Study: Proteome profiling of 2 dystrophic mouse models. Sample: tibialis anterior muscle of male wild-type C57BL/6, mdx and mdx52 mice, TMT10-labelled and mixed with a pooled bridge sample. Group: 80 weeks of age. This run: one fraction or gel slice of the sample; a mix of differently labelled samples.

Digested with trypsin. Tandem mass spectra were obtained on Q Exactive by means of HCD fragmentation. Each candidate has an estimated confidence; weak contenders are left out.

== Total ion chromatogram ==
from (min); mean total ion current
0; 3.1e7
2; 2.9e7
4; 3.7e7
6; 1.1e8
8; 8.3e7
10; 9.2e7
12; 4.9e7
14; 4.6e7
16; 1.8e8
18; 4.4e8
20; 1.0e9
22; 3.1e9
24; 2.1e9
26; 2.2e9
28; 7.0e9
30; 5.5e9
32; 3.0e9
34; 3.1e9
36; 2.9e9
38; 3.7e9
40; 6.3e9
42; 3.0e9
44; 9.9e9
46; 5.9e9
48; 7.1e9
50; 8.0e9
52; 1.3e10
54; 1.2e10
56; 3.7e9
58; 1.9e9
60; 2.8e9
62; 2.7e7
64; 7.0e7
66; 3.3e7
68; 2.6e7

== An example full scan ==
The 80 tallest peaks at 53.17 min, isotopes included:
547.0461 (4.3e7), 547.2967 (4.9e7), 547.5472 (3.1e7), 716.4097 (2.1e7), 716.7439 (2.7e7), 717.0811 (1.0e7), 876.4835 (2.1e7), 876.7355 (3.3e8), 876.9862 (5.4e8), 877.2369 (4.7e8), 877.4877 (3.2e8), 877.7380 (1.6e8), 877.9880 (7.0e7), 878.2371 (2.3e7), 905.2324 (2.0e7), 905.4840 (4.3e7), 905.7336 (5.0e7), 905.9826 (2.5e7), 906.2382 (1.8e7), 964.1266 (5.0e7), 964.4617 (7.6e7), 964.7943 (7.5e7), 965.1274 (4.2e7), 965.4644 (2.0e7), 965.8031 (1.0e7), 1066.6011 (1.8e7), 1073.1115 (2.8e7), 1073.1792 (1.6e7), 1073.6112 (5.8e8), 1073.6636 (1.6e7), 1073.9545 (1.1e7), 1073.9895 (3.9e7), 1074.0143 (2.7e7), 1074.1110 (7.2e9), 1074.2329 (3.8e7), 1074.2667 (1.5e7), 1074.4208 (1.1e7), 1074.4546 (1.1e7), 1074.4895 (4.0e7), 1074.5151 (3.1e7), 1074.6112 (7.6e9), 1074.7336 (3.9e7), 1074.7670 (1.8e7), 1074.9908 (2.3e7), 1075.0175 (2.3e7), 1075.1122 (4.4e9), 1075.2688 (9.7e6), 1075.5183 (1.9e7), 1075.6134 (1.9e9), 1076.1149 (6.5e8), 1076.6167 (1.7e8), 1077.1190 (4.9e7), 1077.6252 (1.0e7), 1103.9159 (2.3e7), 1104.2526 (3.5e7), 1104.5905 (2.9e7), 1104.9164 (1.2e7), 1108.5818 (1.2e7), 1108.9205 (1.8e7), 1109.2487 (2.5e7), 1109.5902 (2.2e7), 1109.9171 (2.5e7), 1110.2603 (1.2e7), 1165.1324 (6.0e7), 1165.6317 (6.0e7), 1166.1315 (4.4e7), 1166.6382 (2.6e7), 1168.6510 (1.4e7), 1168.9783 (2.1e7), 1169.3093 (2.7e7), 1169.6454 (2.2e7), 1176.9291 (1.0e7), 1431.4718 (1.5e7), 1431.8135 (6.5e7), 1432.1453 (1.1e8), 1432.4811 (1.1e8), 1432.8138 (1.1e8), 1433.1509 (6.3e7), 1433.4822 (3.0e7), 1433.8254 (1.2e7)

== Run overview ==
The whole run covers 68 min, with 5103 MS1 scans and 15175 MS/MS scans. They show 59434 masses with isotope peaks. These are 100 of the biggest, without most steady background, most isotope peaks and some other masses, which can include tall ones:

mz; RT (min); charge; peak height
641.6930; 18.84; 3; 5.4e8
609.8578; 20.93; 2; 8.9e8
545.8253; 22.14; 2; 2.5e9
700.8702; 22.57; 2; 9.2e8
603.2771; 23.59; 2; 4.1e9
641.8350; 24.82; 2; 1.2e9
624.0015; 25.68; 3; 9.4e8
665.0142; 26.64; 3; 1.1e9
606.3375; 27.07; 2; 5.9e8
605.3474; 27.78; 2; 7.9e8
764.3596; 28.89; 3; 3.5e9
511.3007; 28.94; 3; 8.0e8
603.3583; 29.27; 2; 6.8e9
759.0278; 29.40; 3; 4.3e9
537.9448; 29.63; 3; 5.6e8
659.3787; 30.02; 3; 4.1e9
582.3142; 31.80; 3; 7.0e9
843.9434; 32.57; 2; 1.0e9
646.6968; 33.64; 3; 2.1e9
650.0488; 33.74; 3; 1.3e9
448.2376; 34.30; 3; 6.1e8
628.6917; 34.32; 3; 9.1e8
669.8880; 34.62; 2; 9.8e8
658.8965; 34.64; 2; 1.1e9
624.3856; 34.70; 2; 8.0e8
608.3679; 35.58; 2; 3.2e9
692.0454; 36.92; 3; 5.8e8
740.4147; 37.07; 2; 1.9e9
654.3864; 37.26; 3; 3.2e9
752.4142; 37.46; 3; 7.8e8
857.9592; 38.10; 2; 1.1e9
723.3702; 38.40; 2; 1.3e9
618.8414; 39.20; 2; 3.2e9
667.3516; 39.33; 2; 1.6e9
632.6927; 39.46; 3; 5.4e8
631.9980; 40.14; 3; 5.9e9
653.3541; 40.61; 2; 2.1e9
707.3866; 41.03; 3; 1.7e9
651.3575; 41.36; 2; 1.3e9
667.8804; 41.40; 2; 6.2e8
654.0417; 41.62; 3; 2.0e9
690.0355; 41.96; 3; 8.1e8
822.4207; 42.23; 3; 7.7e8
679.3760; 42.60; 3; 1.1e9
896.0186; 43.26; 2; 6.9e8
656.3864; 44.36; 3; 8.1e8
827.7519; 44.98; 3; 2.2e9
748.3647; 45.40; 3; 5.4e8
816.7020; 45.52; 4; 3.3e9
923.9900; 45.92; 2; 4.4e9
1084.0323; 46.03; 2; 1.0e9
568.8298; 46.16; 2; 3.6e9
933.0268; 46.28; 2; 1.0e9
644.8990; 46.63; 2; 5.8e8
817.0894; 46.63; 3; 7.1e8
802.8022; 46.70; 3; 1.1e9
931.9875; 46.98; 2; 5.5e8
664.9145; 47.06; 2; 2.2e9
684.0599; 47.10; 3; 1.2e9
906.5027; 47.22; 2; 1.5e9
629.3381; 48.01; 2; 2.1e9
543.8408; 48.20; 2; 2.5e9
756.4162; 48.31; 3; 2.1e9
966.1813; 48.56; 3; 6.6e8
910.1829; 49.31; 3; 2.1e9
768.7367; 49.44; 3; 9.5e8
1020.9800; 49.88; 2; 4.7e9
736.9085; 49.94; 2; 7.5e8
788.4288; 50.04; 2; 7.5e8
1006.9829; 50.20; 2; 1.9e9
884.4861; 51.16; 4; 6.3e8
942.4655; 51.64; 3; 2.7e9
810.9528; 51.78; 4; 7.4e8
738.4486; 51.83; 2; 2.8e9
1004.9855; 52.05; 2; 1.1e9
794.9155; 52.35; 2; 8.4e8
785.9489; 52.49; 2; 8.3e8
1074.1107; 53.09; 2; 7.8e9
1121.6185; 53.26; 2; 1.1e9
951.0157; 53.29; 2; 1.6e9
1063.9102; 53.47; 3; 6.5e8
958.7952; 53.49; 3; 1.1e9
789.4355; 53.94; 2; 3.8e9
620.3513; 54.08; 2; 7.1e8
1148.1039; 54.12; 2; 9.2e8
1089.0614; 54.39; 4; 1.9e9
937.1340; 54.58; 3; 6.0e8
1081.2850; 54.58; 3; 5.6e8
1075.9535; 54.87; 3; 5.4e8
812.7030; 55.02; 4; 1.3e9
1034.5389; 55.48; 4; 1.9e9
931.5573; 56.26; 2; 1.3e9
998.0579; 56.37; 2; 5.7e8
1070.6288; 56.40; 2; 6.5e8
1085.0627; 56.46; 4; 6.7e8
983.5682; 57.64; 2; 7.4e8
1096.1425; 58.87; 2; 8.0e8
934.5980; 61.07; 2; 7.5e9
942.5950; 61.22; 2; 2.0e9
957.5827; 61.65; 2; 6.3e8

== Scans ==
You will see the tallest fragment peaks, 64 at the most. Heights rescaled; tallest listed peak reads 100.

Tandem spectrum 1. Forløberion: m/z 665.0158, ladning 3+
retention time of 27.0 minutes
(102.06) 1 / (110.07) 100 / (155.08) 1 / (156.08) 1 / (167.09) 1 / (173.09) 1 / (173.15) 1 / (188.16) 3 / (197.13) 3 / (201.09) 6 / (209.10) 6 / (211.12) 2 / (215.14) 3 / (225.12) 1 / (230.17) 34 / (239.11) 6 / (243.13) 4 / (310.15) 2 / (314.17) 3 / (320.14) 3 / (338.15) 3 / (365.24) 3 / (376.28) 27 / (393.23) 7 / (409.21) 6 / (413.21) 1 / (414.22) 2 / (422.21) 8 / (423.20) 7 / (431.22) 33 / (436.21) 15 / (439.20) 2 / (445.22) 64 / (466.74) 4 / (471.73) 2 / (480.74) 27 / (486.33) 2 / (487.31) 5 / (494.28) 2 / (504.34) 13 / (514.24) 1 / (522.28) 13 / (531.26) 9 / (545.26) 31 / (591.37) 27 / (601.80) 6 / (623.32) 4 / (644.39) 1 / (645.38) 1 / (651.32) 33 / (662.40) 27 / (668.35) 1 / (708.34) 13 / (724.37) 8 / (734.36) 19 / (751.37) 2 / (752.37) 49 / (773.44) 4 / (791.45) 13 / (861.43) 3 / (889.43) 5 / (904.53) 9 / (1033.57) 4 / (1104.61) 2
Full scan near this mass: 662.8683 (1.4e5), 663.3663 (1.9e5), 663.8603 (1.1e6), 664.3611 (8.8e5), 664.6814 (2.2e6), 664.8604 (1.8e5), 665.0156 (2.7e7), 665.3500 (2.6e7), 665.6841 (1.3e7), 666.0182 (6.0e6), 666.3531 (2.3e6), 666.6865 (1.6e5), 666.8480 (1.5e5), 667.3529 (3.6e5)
Proposed peptide: [+229.1629]-YEETHAELEASQK[+229.1629]
Est. probability: 99%
Could also be: none in contention
From: Myosin-1 (Myh1, Q5SX40) (or a close relative)
Labelled peaks: {"376.28": "y1 +K[+229.1629]", "504.34": "y2 +Q", "591.37": "y3 +S", "662.40": "y4 +A", "791.45": "y5 +E", "904.53": "y6 +L", "1033.57": "y7 +E", "1104.61": "y8 +A", "393.23": "b1 +[+229.1629]-Y", "522.28": "b2 +E", "651.32": "b3 +E", "752.37": "b4 +T", "889.43": "b5 +H", "445.22": "b5^2", "480.74": "b6^2 +A", "545.26": "b7^2 +E", "601.80": "b8^2 +L", "486.33": "y2-18", "487.31": "y2-17", "644.39": "y4-18", "645.38": "y4-17", "773.44": "y5-18", "734.36": "b4-18", "436.21": "b5-18^2", "471.73": "b6-18^2", "365.24": "a1", "494.28": "a2", "623.32": "a3", "724.37": "a4", "861.43": "a5", "173.09": "internal AE-28", "201.09": "internal AE", "209.10": "internal HA", "211.12": "internal TH-28", "215.14": "internal EL-28", "225.12": "internal EL-18", "239.11": "internal TH", "243.13": "internal EL", "310.15": "internal THA", "314.17": "internal AEL", "320.14": "internal HAE-18", "338.15": "internal HAE", "439.20": "internal ETHA", "102.06": "imm. E", "110.07": "imm. H", "230.17": "tag ion"}

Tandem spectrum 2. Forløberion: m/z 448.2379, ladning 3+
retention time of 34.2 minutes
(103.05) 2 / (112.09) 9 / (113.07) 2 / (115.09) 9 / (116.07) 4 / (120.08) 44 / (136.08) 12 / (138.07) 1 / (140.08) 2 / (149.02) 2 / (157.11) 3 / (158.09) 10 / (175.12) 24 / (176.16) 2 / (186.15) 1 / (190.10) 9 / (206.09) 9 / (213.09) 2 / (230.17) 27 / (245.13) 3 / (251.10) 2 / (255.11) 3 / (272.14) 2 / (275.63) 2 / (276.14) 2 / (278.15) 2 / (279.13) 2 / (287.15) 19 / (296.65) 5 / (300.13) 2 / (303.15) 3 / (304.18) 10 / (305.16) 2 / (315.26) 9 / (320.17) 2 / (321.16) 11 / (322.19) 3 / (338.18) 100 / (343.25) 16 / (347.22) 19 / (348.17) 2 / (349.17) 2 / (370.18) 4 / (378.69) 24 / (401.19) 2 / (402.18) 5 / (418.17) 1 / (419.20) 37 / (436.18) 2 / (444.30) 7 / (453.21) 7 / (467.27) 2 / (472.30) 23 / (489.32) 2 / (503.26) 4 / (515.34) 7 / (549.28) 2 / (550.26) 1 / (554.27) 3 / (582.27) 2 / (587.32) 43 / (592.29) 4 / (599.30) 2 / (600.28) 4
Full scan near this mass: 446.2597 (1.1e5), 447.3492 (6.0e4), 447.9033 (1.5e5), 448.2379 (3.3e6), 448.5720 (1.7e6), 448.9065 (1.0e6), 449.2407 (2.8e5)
Proposed peptide: [+229.1629]-LEDFRDYR
Est. probability: 99%
Could also be: none in contention
From: Alpha-actinin-3 (Actn3, O88990) (or a close relative)
Labelled peaks: {"175.12": "y1 +R", "338.18": "y2 +Y", "453.21": "y3 +D", "305.16": "y4^2 +R", "378.69": "y5^2 +F", "343.25": "b1 +[+229.1629]-L", "472.30": "b2 +E", "587.32": "b3 +D", "503.26": "b6^2 +FRD", "157.11": "y1-18", "158.09": "y1-17", "320.17": "y2-18", "321.16": "y2-17", "436.18": "y3-17", "592.29": "y4-17", "296.65": "y4-17^2", "370.18": "y5-17^2", "315.26": "a1", "444.30": "a2", "272.14": "internal RD", "304.18": "internal FR", "419.20": "internal DFR", "582.27": "internal FRDY", "112.09": "imm. R-17", "120.08": "imm. F", "136.08": "imm. Y", "230.17": "tag ion"}

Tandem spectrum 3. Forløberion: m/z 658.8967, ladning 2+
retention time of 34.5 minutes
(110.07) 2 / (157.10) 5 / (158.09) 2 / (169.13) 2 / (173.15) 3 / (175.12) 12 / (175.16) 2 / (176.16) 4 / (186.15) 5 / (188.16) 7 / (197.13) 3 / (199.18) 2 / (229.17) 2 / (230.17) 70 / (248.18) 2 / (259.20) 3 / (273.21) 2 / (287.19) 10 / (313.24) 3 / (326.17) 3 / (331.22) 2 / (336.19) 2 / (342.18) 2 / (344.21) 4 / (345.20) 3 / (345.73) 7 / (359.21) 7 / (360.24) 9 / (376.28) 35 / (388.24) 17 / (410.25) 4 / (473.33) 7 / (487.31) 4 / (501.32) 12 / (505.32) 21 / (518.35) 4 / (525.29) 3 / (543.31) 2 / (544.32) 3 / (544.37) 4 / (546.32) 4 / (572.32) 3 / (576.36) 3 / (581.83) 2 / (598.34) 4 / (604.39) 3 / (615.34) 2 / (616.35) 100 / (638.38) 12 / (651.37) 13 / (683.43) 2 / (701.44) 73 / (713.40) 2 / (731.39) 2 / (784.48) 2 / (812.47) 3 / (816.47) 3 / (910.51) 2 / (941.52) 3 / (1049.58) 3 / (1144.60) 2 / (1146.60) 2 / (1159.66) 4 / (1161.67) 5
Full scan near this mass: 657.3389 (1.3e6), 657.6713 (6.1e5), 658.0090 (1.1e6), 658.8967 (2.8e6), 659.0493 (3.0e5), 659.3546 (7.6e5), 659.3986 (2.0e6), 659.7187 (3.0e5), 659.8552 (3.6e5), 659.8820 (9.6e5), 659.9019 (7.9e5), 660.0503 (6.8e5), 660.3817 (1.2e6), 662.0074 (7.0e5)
Proposed peptide: [+229.1629]-GTLDPVEK[+229.1629]
Est. probability: 99%
Could also be: none in contention
From: Heat shock cognate 71 kDa protein (Hspa8, P63017)
Labelled peaks: {"376.28": "y1 +K[+229.1629]", "505.32": "y2 +E", "604.39": "y3 +V", "701.44": "y4 +P", "816.47": "y5 +D", "287.19": "b1 +[+229.1629]-G", "388.24": "b2 +T", "501.32": "b3 +L", "616.35": "b4 +D", "713.40": "b5 +P", "812.47": "b6 +V", "941.52": "b7 +E", "487.31": "y2-18", "683.43": "y4-18", "598.34": "b4-18", "259.20": "a1", "360.24": "a2", "473.33": "a3", "784.48": "a6", "169.13": "internal PV-28", "197.13": "internal PV", "326.17": "internal LDP", "230.17": "tag ion"}

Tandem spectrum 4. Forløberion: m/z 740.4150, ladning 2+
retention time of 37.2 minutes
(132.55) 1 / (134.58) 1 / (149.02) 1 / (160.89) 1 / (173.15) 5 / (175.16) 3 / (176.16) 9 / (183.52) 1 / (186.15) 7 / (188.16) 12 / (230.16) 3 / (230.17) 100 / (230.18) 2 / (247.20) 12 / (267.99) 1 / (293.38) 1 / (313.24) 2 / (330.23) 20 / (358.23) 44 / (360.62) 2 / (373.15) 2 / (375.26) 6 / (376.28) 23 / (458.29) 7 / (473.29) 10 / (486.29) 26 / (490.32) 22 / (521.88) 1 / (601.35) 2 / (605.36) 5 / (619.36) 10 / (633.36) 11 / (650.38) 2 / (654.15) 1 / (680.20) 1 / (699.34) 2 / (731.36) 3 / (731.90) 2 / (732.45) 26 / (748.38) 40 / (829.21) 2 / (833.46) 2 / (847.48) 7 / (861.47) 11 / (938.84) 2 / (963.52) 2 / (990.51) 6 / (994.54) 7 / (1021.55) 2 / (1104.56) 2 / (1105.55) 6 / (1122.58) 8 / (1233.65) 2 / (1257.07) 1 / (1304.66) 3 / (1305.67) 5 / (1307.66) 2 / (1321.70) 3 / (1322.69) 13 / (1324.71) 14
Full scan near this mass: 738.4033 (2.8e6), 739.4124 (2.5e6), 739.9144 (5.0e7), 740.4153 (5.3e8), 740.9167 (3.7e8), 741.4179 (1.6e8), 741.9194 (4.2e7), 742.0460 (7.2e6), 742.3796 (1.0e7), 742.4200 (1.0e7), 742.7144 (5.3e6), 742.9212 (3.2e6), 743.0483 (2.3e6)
Proposed peptide: [+229.1629]-QQFDLENK[+229.1629]
Est. probability: 99%
Could also be: none in contention
From: Phosphoglucomutase-1 (Pgm1, Q9D0F9)
Labelled peaks: {"376.28": "y1 +K[+229.1629]", "490.32": "y2 +N", "619.36": "y3 +E", "732.45": "y4 +L", "847.48": "y5 +D", "994.54": "y6 +F", "358.23": "b1 +[+229.1629]-Q", "486.29": "b2 +Q", "633.36": "b3 +F", "748.38": "b4 +D", "861.47": "b5 +L", "990.51": "b6 +E", "1104.56": "b7 +N", "473.29": "y2-17", "601.35": "y3-18", "731.36": "b4-17", "330.23": "a1", "458.29": "a2", "605.36": "a3", "731.90": "precursor-17^2", "230.17": "tag ion"}

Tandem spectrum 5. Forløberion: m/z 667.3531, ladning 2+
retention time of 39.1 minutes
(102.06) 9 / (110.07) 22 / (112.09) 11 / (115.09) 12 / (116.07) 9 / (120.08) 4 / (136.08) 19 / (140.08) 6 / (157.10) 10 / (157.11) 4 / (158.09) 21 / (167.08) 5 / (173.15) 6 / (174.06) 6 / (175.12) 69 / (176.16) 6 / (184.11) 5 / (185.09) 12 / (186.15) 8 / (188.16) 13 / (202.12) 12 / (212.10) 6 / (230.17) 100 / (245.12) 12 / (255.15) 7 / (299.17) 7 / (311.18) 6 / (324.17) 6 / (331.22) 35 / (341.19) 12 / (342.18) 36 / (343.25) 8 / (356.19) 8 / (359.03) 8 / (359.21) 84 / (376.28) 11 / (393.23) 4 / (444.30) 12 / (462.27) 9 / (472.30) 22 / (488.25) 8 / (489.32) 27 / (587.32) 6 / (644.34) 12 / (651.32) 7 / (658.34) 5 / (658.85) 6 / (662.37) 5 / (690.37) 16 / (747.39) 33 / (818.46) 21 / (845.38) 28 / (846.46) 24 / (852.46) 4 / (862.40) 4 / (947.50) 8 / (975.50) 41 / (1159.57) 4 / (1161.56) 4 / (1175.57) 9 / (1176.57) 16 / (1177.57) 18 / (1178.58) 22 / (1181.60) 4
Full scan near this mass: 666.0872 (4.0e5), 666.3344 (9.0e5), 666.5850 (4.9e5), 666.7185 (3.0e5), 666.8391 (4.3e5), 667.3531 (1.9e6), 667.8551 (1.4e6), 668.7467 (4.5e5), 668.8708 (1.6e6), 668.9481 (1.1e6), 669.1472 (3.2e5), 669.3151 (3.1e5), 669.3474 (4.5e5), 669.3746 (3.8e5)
Proposed peptide: [+229.1629]-EIW[+31.9898]GVEPSR
Est. probability: 90%
Could also be: none in contention
From: Glycogen phosphorylase, muscle form (Pygm, Q9WUB3)
Labelled peaks: {"175.12": "y1 +R", "488.25": "y4 +EPS", "587.32": "y5 +V", "644.34": "y6 +G", "862.40": "y7 +W[+31.9898]", "359.21": "b1 +[+229.1629]-E", "472.30": "b2 +I", "690.37": "b3 +W[+31.9898]", "747.39": "b4 +G", "846.46": "b5 +V", "975.50": "b6 +E", "157.11": "y1-18", "158.09": "y1-17", "245.12": "y2-17", "341.19": "y3-18", "342.18": "y3-17", "845.38": "y7-17", "331.22": "a1", "444.30": "a2", "662.37": "a3", "818.46": "a5", "947.50": "a6", "658.34": "precursor-18^2", "658.85": "precursor-17^2", "157.10": "internal GV", "167.08": "internal PS-18", "185.09": "internal PS", "102.06": "imm. E", "112.09": "imm. R-17", "230.17": "tag ion"}

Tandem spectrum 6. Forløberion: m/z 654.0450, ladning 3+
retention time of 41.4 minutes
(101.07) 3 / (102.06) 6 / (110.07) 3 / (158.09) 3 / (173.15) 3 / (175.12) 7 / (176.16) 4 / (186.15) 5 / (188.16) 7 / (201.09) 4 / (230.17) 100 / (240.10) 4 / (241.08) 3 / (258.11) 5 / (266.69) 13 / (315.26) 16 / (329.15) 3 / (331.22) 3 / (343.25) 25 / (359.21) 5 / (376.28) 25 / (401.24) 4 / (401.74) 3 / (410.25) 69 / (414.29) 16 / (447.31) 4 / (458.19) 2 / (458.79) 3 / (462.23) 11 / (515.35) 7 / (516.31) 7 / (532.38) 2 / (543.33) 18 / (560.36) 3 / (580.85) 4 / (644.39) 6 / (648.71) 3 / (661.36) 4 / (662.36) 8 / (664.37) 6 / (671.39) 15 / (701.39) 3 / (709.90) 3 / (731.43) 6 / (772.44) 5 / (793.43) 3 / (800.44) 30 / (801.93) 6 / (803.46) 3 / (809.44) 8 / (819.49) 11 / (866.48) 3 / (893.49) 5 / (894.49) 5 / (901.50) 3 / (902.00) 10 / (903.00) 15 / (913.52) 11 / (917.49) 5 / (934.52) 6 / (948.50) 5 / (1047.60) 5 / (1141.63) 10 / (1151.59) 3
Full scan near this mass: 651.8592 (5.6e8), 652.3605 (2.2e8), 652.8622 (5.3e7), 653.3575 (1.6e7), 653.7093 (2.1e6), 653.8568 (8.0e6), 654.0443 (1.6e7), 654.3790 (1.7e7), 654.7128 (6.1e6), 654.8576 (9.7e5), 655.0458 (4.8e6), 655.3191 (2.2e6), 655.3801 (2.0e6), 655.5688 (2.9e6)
Proposed peptide: [+229.1629]-LAQEEETEK[+229.1629]LRR
Est. probability: 99%
Could also be: none in contention
From: Ankyrin repeat domain-containing protein 2 (Ankrd2, Q9WV06)
Labelled peaks: {"175.12": "y1 +R", "580.85": "y7^2", "709.90": "y9^2 +EE", "809.44": "y11^2 +AQ", "343.25": "b1 +[+229.1629]-L", "414.29": "b2 +A", "671.39": "b4 +QE", "800.44": "b5 +E", "158.09": "y1-17", "701.39": "y9-17^2", "315.26": "a1", "772.44": "a5", "329.15": "internal AQE", "458.19": "internal AQEE", "101.07": "imm. Q", "102.06": "imm. E", "230.17": "tag ion"}

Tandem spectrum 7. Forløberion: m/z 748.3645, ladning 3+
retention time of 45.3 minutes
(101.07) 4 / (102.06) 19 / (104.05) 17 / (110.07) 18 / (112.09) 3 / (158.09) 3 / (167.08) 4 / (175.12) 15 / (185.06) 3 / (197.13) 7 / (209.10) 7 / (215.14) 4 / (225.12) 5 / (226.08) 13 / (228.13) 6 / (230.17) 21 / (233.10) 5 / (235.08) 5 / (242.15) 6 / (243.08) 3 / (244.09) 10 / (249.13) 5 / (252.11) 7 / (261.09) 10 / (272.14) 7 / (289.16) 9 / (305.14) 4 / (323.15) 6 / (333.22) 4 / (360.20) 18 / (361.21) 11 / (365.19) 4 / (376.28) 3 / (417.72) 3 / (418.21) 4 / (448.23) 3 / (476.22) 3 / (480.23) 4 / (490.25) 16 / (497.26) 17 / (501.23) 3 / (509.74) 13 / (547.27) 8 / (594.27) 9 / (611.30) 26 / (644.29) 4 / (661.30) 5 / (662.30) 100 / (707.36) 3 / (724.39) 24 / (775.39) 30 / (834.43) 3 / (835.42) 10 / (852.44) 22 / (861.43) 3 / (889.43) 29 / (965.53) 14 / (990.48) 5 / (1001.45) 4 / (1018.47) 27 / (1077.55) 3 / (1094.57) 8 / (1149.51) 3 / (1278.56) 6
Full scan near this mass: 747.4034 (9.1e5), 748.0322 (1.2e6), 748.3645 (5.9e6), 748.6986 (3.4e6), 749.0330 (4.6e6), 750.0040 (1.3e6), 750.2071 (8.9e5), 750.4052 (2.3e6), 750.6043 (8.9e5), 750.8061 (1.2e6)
Proposed peptide: [+229.1629]-MEGDLNEMEIQLNHANR
Est. probability: 99%
Could also be: none in contention
From: Myosin-4 (Myh4, Q5SX39) (or a close relative)
Labelled peaks: {"175.12": "y1 +R", "289.16": "y2 +N", "360.20": "y3 +A", "497.26": "y4 +H", "249.13": "y4^2", "611.30": "y5 +N", "724.39": "y6 +L", "852.44": "y7 +Q", "965.53": "y8 +I", "1094.57": "y9 +E", "361.21": "b1 +[+229.1629]-M", "490.25": "b2 +E", "547.27": "b3 +G", "662.30": "b4 +D", "775.39": "b5 +L", "889.43": "b6 +N", "1018.47": "b7 +E", "1149.51": "b8 +M", "1278.56": "b9 +E", "158.09": "y1-17", "272.14": "y2-17", "480.23": "y4-17", "594.27": "y5-17", "707.36": "y6-17", "835.42": "y7-17", "418.21": "y7-17^2", "1077.55": "y9-17", "644.29": "b4-18", "1001.45": "b7-17", "333.22": "a1", "861.43": "a6", "990.48": "a7", "209.10": "internal HA", "226.08": "internal NE-18", "228.13": "internal LN", "233.10": "internal EM-28", "242.15": "internal IQ", "243.08": "internal EM-18", "244.09": "internal NE", "252.11": "internal NH", "261.09": "internal EM", "323.15": "internal NHA", "365.19": "internal LNH", "101.07": "imm. Q", "102.06": "imm. E", "104.05": "imm. M", "110.07": "imm. H", "112.09": "imm. R-17", "230.17": "tag ion"}

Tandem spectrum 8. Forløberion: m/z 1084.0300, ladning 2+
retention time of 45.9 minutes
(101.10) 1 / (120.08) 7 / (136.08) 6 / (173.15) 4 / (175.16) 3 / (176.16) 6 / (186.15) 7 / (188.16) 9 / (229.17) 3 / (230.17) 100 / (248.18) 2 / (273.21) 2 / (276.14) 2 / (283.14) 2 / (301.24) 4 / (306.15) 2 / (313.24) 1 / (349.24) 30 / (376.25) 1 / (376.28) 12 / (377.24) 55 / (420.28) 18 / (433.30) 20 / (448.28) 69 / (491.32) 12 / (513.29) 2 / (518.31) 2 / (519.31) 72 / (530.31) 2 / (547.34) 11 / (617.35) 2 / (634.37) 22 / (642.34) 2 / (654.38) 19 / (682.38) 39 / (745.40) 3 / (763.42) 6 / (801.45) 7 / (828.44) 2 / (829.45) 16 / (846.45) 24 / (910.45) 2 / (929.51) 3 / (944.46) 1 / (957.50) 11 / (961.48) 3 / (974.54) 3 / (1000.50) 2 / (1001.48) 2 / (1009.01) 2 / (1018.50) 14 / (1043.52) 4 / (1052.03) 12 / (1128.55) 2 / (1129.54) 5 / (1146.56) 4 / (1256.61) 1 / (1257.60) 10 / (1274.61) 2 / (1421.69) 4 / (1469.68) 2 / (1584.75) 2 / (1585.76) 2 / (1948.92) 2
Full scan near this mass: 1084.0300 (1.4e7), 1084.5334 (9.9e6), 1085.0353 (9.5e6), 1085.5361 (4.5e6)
Proposed peptide: [+229.1629]-FAAYFQQGDM[+15.9949]ESNGK[+229.1629]
Est. probability: 99%
Could also be: none in contention
From: Glucose-6-phosphate isomerase (Gpi, P06745)
Labelled peaks: {"376.28": "y1 +K[+229.1629]", "433.30": "y2 +G", "547.34": "y3 +N", "634.37": "y4 +S", "763.42": "y5 +E", "910.45": "y6 +M[+15.9949]", "377.24": "b1 +[+229.1629]-F", "448.28": "b2 +A", "519.31": "b3 +A", "682.38": "b4 +Y", "829.45": "b5 +F", "957.50": "b6 +Q", "1257.60": "b9 +QGD", "530.31": "y3-17", "617.35": "y4-17", "745.40": "y5-18", "846.45": "y6-64", "961.48": "y7-64", "1018.50": "y8-64", "1146.56": "y9-64", "1274.61": "y10-64", "1421.69": "y11-64", "1584.75": "y12-64", "1469.68": "b11-64", "349.24": "a1", "420.28": "a2", "491.32": "a3", "654.38": "a4", "801.45": "a5", "929.51": "a6", "1052.03": "precursor-64^2", "276.14": "internal FQ", "306.15": "internal AAY", "120.08": "imm. F", "136.08": "imm. Y", "230.17": "tag ion", "1585.76": "y12-64 M+1"}

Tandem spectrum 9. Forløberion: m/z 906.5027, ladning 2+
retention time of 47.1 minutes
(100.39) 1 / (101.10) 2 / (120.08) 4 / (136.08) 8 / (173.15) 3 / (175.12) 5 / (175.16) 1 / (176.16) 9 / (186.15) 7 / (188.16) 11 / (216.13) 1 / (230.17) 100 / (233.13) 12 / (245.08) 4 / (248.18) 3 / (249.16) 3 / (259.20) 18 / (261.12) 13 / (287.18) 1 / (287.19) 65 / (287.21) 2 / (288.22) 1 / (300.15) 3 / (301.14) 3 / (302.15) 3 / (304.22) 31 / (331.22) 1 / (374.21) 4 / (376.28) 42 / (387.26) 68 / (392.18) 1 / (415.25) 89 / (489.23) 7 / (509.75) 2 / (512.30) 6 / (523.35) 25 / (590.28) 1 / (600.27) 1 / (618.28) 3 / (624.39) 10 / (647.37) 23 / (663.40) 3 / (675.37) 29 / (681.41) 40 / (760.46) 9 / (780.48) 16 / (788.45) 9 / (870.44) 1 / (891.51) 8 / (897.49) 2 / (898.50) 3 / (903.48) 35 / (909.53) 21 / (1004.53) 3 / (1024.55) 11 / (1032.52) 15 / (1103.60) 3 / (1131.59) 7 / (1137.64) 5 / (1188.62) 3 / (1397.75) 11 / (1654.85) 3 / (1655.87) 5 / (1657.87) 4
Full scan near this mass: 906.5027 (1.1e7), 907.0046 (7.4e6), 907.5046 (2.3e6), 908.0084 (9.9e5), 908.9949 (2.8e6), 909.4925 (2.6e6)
Proposed peptide: [+229.1629]-GQPYIDEVGTFK[+229.1629]
Est. probability: 99%
Could also be: none in contention
From: Myelin protein P0 (Mpz, A0A5F8MPM4)
Labelled peaks: {"376.28": "y1 +K[+229.1629]", "523.35": "y2 +F", "624.39": "y3 +T", "681.41": "y4 +G", "780.48": "y5 +V", "909.53": "y6 +E", "1024.55": "y7 +D", "1137.64": "y8 +I", "1397.75": "y10 +PY", "287.19": "b1 +[+229.1629]-G", "415.25": "b2 +Q", "512.30": "b3 +P", "675.37": "b4 +Y", "788.45": "b5 +I", "903.48": "b6 +D", "1032.52": "b7 +E", "1131.59": "b8 +V", "1188.62": "b9 +G", "663.40": "y4-18", "891.51": "y6-18", "259.20": "a1", "387.26": "a2", "647.37": "a4", "760.46": "a5", "1004.53": "a7", "1103.60": "a8", "897.49": "precursor-18^2", "233.13": "internal PY-28", "245.08": "internal DE", "261.12": "internal PY", "374.21": "internal PYI", "392.18": "internal YID", "489.23": "internal PYID", "618.28": "internal PYIDE", "120.08": "imm. F", "136.08": "imm. Y", "230.17": "tag ion"}

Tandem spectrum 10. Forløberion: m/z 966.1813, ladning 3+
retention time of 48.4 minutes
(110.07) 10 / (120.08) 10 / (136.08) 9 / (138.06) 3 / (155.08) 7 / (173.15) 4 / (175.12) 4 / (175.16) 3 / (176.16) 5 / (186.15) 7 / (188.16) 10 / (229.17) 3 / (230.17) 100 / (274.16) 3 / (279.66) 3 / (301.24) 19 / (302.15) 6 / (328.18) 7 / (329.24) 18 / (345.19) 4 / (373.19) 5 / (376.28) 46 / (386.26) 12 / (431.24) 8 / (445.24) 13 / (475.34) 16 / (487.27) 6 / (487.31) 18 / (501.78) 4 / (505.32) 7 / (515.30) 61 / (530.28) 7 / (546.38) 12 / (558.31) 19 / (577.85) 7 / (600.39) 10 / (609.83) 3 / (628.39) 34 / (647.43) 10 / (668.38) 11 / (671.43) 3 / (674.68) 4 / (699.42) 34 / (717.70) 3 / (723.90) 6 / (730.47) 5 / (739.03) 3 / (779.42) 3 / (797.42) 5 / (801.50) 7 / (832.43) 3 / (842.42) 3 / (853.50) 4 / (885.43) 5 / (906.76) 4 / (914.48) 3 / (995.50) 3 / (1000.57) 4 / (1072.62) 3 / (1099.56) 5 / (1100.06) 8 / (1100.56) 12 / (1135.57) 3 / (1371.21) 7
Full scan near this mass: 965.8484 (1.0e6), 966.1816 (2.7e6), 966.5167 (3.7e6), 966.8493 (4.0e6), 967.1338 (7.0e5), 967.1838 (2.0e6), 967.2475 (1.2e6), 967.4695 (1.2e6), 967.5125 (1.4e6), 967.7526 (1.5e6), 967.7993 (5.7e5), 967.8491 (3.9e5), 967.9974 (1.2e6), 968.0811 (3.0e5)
Proposed peptide: [+229.1629]-VGEIAPGFAYSEYEK[+229.1629]EYEK[+229.1629]
Est. probability: 99%
Could also be: none in contention
From: Titin (Ttn, A2ASS6)
Labelled peaks: {"376.28": "y1 +K[+229.1629]", "505.32": "y2 +E", "668.38": "y3 +Y", "797.42": "y4 +E", "577.85": "y5^2 +K[+229.1629]", "723.90": "y7^2 +YE", "1099.56": "y14^2", "329.24": "b1 +[+229.1629]-V", "386.26": "b2 +G", "515.30": "b3 +E", "628.39": "b4 +I", "699.42": "b5 +A", "853.50": "b7 +PG", "1000.57": "b8 +F", "779.42": "y4-18", "301.24": "a1", "487.31": "a3", "600.39": "a4", "671.43": "a5", "155.08": "internal PG", "302.15": "internal PGF", "373.19": "internal APGF", "120.08": "imm. F", "136.08": "imm. Y", "230.17": "tag ion", "1100.06": "y14^2 M+1", "1100.56": "y14^2 M+2"}

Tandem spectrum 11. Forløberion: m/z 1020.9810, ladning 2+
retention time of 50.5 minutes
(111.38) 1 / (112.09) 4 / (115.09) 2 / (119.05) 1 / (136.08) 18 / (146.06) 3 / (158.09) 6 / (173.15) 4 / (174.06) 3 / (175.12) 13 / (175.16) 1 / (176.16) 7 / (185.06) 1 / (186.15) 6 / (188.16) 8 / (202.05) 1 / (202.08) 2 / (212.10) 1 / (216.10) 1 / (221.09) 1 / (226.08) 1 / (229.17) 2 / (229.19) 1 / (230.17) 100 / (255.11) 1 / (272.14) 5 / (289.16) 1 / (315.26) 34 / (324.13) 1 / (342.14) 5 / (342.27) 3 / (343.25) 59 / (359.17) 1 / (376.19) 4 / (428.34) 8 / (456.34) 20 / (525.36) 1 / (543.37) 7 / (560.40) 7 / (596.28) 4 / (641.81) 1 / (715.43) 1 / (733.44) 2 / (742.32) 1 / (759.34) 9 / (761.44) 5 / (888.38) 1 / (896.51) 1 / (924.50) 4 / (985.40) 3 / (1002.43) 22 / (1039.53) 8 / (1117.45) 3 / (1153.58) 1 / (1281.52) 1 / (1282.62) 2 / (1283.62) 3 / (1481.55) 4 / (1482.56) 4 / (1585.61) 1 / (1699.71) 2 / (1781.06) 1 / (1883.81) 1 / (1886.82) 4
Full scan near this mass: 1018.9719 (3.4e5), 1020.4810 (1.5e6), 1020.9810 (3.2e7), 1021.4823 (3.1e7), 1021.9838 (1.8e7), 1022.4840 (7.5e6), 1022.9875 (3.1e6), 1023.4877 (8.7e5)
Proposed peptide: [+229.1629]-LISW[+31.9898]YDNEYGYSNR
Est. probability: 90%
Could also be: none in contention
From: Glyceraldehyde-3-phosphate dehydrogenase (Gapdh, P16858)
Labelled peaks: {"175.12": "y1 +R", "289.16": "y2 +N", "376.19": "y3 +S", "596.28": "y5 +GY", "759.34": "y6 +Y", "888.38": "y7 +E", "1002.43": "y8 +N", "1117.45": "y9 +D", "1585.61": "y12 +SW[+31.9898]Y", "343.25": "b1 +[+229.1629]-L", "456.34": "b2 +I", "543.37": "b3 +S", "761.44": "b4 +W[+31.9898]", "924.50": "b5 +Y", "1039.53": "b6 +D", "1153.58": "b7 +N", "1282.62": "b8 +E", "158.09": "y1-17", "272.14": "y2-17", "359.17": "y3-17", "985.40": "y8-17", "1481.55": "y11-17", "525.36": "b3-18", "315.26": "a1", "428.34": "a2", "733.44": "a4", "896.51": "a5", "202.08": "internal SN", "221.09": "internal YG", "112.09": "imm. R-17", "136.08": "imm. Y", "230.17": "tag ion", "1482.56": "y11-17 M+1"}

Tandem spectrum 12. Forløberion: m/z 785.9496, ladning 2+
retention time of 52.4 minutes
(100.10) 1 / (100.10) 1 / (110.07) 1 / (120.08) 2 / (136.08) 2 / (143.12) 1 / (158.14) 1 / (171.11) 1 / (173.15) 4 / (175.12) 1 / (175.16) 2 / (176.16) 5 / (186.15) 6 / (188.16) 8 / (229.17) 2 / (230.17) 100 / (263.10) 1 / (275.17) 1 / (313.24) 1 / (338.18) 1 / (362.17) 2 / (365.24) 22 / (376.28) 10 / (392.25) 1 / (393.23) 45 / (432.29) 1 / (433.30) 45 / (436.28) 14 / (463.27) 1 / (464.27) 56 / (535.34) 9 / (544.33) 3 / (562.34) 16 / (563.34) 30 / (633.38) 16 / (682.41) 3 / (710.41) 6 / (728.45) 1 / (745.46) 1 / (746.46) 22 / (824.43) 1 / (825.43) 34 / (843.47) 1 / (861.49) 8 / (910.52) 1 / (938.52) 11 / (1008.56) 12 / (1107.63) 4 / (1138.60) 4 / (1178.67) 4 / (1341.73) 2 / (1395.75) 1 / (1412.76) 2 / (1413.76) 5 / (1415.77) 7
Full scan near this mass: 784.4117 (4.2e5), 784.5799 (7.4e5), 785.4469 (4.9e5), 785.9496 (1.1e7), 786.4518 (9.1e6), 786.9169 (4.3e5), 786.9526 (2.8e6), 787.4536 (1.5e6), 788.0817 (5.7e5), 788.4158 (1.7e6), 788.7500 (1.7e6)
Proposed peptide: [+229.1629]-YAVFDLAEGK[+229.1629]
Est. probability: 99%
Could also be: none in contention
From: Myomesin 2 (Myom2, Q14BI5)
Labelled peaks: {"376.28": "y1 +K[+229.1629]", "433.30": "y2 +G", "562.34": "y3 +E", "633.38": "y4 +A", "746.46": "y5 +L", "861.49": "y6 +D", "1008.56": "y7 +F", "1107.63": "y8 +V", "1178.67": "y9 +A", "393.23": "b1 +[+229.1629]-Y", "464.27": "b2 +A", "563.34": "b3 +V", "710.41": "b4 +F", "825.43": "b5 +D", "938.52": "b6 +L", "1138.60": "b8 +AE", "544.33": "y3-18", "728.45": "y5-18", "843.47": "y6-18", "365.24": "a1", "436.28": "a2", "535.34": "a3", "682.41": "a4", "910.52": "a6", "143.12": "internal AV-28", "171.11": "internal AV", "263.10": "internal FD", "362.17": "internal VFD", "120.08": "imm. F", "136.08": "imm. Y", "230.17": "tag ion"}

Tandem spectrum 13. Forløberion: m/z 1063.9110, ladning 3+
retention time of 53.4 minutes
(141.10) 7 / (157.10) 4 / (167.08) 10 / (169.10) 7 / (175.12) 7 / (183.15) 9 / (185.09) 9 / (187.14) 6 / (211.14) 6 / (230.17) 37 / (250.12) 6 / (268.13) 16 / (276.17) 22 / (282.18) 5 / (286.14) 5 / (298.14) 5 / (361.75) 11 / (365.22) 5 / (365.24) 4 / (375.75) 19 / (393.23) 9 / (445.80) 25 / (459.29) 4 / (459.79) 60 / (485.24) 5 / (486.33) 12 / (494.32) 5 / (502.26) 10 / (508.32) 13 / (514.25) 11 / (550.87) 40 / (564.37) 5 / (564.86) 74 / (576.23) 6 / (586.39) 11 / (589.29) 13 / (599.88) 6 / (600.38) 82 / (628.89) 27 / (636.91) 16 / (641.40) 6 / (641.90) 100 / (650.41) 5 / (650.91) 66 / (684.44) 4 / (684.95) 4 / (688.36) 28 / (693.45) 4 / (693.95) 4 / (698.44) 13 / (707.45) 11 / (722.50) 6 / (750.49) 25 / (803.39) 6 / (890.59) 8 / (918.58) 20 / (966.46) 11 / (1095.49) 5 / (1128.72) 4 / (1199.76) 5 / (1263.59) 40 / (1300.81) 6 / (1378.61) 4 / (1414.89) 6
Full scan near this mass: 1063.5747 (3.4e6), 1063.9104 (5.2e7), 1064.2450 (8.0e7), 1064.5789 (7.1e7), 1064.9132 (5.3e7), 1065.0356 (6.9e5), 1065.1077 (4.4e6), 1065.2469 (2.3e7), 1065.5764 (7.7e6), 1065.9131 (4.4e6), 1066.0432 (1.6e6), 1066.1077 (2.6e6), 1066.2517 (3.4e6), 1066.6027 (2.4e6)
Proposed peptide: [+229.1629]-YK[+229.1629]PAPLATLPSTLDPAEYDVSPETR
Est. probability: 99%
Could also be: none in contention
From: NADH dehydrogenase [ubiquinone] 1 beta subcomplex subunit 4 (Ndufb4, Q9CQC7)
Labelled peaks: {"175.12": "y1 +R", "276.17": "y2 +T", "502.26": "y4 +PE", "589.29": "y5 +S", "688.36": "y6 +V", "803.39": "y7 +D", "966.46": "y8 +Y", "1095.49": "y9 +E", "1263.59": "y11 +PA", "1378.61": "y12 +D", "393.23": "b1 +[+229.1629]-Y", "750.49": "b2 +K[+229.1629]", "375.75": "b2^2", "918.58": "b4 +PA", "459.79": "b4^2", "508.32": "b5^2 +P", "1128.72": "b6 +L", "564.86": "b6^2", "1199.76": "b7 +A", "600.38": "b7^2", "1300.81": "b8 +T", "650.91": "b8^2", "707.45": "b9^2 +L", "485.24": "y4-17", "641.90": "b8-18^2", "698.44": "b9-18^2", "365.24": "a1", "722.50": "a2", "890.59": "a4", "141.10": "internal PA-28", "157.10": "internal PS-28", "167.08": "internal PS-18", "169.10": "internal PA", "183.15": "internal PL-28", "185.09": "internal PS", "211.14": "internal PL", "268.13": "internal PST-18", "282.18": "internal APL", "286.14": "internal PST", "298.14": "internal PAE", "514.25": "internal PSTLD", "576.23": "internal PAEYD", "230.17": "tag ion"}

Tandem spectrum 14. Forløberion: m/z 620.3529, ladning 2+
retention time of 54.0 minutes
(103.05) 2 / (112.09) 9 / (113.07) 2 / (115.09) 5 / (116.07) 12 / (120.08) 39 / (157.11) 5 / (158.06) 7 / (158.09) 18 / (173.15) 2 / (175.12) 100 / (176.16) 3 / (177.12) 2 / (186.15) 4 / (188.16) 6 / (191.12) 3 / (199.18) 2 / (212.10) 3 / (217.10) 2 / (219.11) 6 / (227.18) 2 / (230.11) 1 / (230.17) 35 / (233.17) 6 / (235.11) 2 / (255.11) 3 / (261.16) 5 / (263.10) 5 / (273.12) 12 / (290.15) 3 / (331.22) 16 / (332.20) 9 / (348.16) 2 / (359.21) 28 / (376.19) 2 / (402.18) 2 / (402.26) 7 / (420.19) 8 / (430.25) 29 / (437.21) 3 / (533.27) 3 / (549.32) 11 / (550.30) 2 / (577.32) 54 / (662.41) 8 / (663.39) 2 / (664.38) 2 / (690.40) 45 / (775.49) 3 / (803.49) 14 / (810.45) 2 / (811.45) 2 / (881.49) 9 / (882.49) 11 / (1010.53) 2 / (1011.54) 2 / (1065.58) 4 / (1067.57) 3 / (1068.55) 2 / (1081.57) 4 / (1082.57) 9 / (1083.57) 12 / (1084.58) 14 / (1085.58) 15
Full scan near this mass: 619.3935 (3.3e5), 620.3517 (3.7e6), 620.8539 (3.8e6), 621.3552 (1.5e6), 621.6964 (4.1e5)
Proposed peptide: [+229.1629]-EAFLLFDR
Est. probability: 99%
Could also be: none in contention
From: Myosin light chain 1/3, skeletal muscle isoform (Myl1, P05977) (or a close relative)
Labelled peaks: {"175.12": "y1 +R", "290.15": "y2 +D", "437.21": "y3 +F", "550.30": "y4 +L", "663.39": "y5 +L", "332.20": "y5^2", "810.45": "y6 +F", "881.49": "y7 +A", "359.21": "b1 +[+229.1629]-E", "430.25": "b2 +A", "577.32": "b3 +F", "690.40": "b4 +L", "803.49": "b5 +L", "1065.58": "b7 +FD", "157.11": "y1-18", "158.09": "y1-17", "273.12": "y2-17", "420.19": "y3-17", "533.27": "y4-17", "331.22": "a1", "402.26": "a2", "549.32": "a3", "662.41": "a4", "775.49": "a5", "191.12": "internal AF-28", "199.18": "internal LL-28", "219.11": "internal AF", "227.18": "internal LL", "233.17": "internal FL-28", "235.11": "internal FD-28", "261.16": "internal FL", "263.10": "internal FD", "376.19": "internal LFD", "112.09": "imm. R-17", "120.08": "imm. F", "230.17": "tag ion"}

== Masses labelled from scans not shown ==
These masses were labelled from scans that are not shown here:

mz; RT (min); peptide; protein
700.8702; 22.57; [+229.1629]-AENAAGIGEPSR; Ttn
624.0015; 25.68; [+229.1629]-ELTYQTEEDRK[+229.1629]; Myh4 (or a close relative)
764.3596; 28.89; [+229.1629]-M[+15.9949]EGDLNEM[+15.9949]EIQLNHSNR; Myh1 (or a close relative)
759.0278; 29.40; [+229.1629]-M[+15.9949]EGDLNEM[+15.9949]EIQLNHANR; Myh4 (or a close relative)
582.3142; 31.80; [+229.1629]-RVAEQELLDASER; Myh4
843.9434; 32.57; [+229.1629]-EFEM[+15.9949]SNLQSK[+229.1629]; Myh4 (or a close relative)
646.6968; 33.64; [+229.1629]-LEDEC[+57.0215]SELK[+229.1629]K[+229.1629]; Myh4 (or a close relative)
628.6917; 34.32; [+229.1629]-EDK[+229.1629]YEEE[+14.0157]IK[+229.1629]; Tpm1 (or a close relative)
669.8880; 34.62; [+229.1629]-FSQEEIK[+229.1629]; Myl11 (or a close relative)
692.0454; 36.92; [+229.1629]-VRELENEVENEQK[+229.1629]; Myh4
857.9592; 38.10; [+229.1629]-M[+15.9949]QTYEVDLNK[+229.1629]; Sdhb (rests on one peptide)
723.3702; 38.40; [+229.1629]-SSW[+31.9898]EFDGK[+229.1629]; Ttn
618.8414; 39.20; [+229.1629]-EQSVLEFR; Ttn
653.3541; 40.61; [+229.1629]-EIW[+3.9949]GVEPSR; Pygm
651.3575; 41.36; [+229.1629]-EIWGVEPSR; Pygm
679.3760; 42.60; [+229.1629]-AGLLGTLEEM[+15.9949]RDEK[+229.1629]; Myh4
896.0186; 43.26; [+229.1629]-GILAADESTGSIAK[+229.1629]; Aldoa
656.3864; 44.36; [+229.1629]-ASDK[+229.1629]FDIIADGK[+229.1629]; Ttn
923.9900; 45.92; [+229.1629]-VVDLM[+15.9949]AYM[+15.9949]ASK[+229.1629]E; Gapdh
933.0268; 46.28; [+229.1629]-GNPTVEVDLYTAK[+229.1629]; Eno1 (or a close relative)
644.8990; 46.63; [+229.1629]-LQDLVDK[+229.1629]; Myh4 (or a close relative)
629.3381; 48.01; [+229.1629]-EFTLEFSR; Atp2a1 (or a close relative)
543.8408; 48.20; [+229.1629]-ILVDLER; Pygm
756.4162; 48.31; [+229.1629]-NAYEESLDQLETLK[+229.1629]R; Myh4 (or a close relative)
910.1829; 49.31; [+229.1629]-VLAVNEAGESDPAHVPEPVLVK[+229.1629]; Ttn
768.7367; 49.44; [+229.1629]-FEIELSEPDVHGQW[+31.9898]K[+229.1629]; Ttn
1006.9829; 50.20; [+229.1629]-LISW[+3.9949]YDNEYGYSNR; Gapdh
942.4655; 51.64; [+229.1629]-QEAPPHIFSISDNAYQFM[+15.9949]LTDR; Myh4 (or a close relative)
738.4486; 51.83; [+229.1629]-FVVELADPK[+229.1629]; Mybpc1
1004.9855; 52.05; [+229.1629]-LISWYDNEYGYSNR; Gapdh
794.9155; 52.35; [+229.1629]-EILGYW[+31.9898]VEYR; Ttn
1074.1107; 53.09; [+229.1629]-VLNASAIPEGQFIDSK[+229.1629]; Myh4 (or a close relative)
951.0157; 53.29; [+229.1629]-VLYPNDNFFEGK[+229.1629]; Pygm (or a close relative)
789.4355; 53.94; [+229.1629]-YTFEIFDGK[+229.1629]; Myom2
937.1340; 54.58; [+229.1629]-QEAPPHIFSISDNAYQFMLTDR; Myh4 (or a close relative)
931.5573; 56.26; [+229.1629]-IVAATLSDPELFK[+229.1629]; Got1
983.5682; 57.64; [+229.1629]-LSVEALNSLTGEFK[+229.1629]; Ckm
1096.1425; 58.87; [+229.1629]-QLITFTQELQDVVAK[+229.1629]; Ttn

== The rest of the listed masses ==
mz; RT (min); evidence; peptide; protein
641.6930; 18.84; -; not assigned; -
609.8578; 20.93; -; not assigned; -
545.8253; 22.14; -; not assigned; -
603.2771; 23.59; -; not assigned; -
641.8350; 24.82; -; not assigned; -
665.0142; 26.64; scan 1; [+229.1629]-YEETHAELEASQK[+229.1629]; Myh1 (or a close relative)
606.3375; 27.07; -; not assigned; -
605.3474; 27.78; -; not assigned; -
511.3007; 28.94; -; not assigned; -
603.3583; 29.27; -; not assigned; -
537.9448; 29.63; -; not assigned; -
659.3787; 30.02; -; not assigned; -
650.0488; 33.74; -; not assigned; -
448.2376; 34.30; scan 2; [+229.1629]-LEDFRDYR; Actn3 (or a close relative)
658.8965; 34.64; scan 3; [+229.1629]-GTLDPVEK[+229.1629]; Hspa8
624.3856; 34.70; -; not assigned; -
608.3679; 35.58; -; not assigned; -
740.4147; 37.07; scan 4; [+229.1629]-QQFDLENK[+229.1629]; Pgm1
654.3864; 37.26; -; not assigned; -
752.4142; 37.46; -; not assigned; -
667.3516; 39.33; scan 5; [+229.1629]-EIW[+31.9898]GVEPSR; Pygm
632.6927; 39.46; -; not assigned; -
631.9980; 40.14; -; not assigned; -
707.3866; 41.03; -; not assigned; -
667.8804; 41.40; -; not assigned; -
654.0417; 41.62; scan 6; [+229.1629]-LAQEEETEK[+229.1629]LRR; Ankrd2
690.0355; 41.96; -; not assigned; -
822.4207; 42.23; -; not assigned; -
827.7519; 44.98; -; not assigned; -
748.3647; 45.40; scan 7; [+229.1629]-MEGDLNEMEIQLNHANR; Myh4 (or a close relative)
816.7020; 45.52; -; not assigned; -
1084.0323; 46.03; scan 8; [+229.1629]-FAAYFQQGDM[+15.9949]ESNGK[+229.1629]; Gpi
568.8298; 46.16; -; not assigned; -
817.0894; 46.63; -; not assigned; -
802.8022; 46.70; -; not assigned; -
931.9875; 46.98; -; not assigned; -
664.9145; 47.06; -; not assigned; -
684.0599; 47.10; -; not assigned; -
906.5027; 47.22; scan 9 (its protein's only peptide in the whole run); [+229.1629]-GQPYIDEVGTFK[+229.1629]; Mpz (rests on one peptide)
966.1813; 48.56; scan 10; [+229.1629]-VGEIAPGFAYSEYEK[+229.1629]EYEK[+229.1629]; Ttn
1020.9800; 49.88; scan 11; [+229.1629]-LISW[+31.9898]YDNEYGYSNR; Gapdh
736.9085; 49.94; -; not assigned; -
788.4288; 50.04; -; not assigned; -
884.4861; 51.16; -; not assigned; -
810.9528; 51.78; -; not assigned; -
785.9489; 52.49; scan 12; [+229.1629]-YAVFDLAEGK[+229.1629]; Myom2
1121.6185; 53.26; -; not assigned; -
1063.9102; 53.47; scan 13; [+229.1629]-YK[+229.1629]PAPLATLPSTLDPAEYDVSPETR; Ndufb4
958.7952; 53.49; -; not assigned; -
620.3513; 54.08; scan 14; [+229.1629]-EAFLLFDR; Myl1 (or a close relative)
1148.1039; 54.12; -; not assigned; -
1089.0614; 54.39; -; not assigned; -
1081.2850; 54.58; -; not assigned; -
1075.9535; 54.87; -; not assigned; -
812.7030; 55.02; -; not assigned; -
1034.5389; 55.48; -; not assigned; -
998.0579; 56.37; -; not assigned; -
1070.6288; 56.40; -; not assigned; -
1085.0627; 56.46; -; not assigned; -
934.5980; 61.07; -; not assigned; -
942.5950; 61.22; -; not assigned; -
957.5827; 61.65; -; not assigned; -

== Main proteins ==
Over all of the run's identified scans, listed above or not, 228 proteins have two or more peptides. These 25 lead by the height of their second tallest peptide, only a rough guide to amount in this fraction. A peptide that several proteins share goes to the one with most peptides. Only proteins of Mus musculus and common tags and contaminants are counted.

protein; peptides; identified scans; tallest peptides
Myosin-4 (Myh4, Q5SX39); 111; 241; 7.8e9 7.0e9 4.3e9
Glyceraldehyde-3-phosphate dehydrogenase (Gapdh, P16858); 4; 25; 4.7e9 4.4e9 5.0e8
Titin (Ttn, A2ASS6); 246; 316; 3.2e9 2.1e9 1.3e9
Glycogen phosphorylase, muscle form (Pygm, Q9WUB3); 15; 40; 2.5e9 2.1e9 1.6e9
Myosin-1 (Myh1, Q5SX40); 29; 53; 3.5e9 1.1e9 1.1e9
Heat shock cognate 71 kDa protein (Hspa8, P63017); 9; 13; 3.1e9 1.1e9 7.3e8
Myomesin 2 (Myom2, Q14BI5); 17; 26; 3.8e9 8.3e8 6.3e7
Myosin light chain 1/3, skeletal muscle isoform (Myl1, P05977); 10; 19; 7.1e8 5.8e8 4.5e8
Creatine kinase M-type (Ckm, P07310); 10; 22; 7.4e8 5.6e8 1.3e8
Actin, alpha skeletal muscle (Acta1, P68134); 13; 19; 1.4e9 4.3e8 4.1e8
Sarcoplasmic/endoplasmic reticulum calcium ATPase 1 (Atp2a1, Q8R429); 19; 35; 2.1e9 3.9e8 2.8e8
Tropomyosin alpha-1 chain (Tpm1, P58771); 24; 50; 9.1e8 3.3e8 3.2e8
Myosin regulatory light chain 11 (Myl11, P97457); 13; 27; 9.8e8 2.8e8 2.5e8
Tropomyosin beta chain (Tpm2, P58774); 12; 22; 3.5e8 2.4e8 1.6e8
Fructose-bisphosphate aldolase A (Aldoa, P05064); 9; 15; 6.9e8 2.3e8 1.8e8
Alpha-actinin-3 (Actn3, O88990); 27; 35; 6.1e8 2.2e8 1.9e8
Heat shock protein HSP 90-beta (Hsp90ab1, P11499); 7; 8; 3.0e8 1.4e8 1.1e7
Albumin (Alb, P07724); 12; 14; 2.9e8 1.1e8 3.4e7
Troponin C, skeletal muscle (Tnnc2, P20801); 10; 14; 2.3e8 1.1e8 9.1e7
Beta-enolase (Eno3, P21550); 9; 11; 3.2e8 9.8e7 4.9e7
Glucose-6-phosphate isomerase (Gpi, P06745); 5; 8; 1.0e9 8.2e7 2.1e7
Trifunctional enzyme subunit alpha, mitochondrial (Hadha, Q8BMS1); 6; 11; 2.0e8 7.5e7 1.9e7
Myosin-binding protein C, fast-type (Mybpc2, Q5XKE0); 18; 20; 2.0e8 7.3e7 4.8e7
Nebulin (Neb, A0A571BF58); 70; 84; 7.5e7 6.7e7 4.8e7
AHNAK nucleoprotein (Ahnak, E9Q616); 9; 12; 2.7e8 6.6e7 3.2e7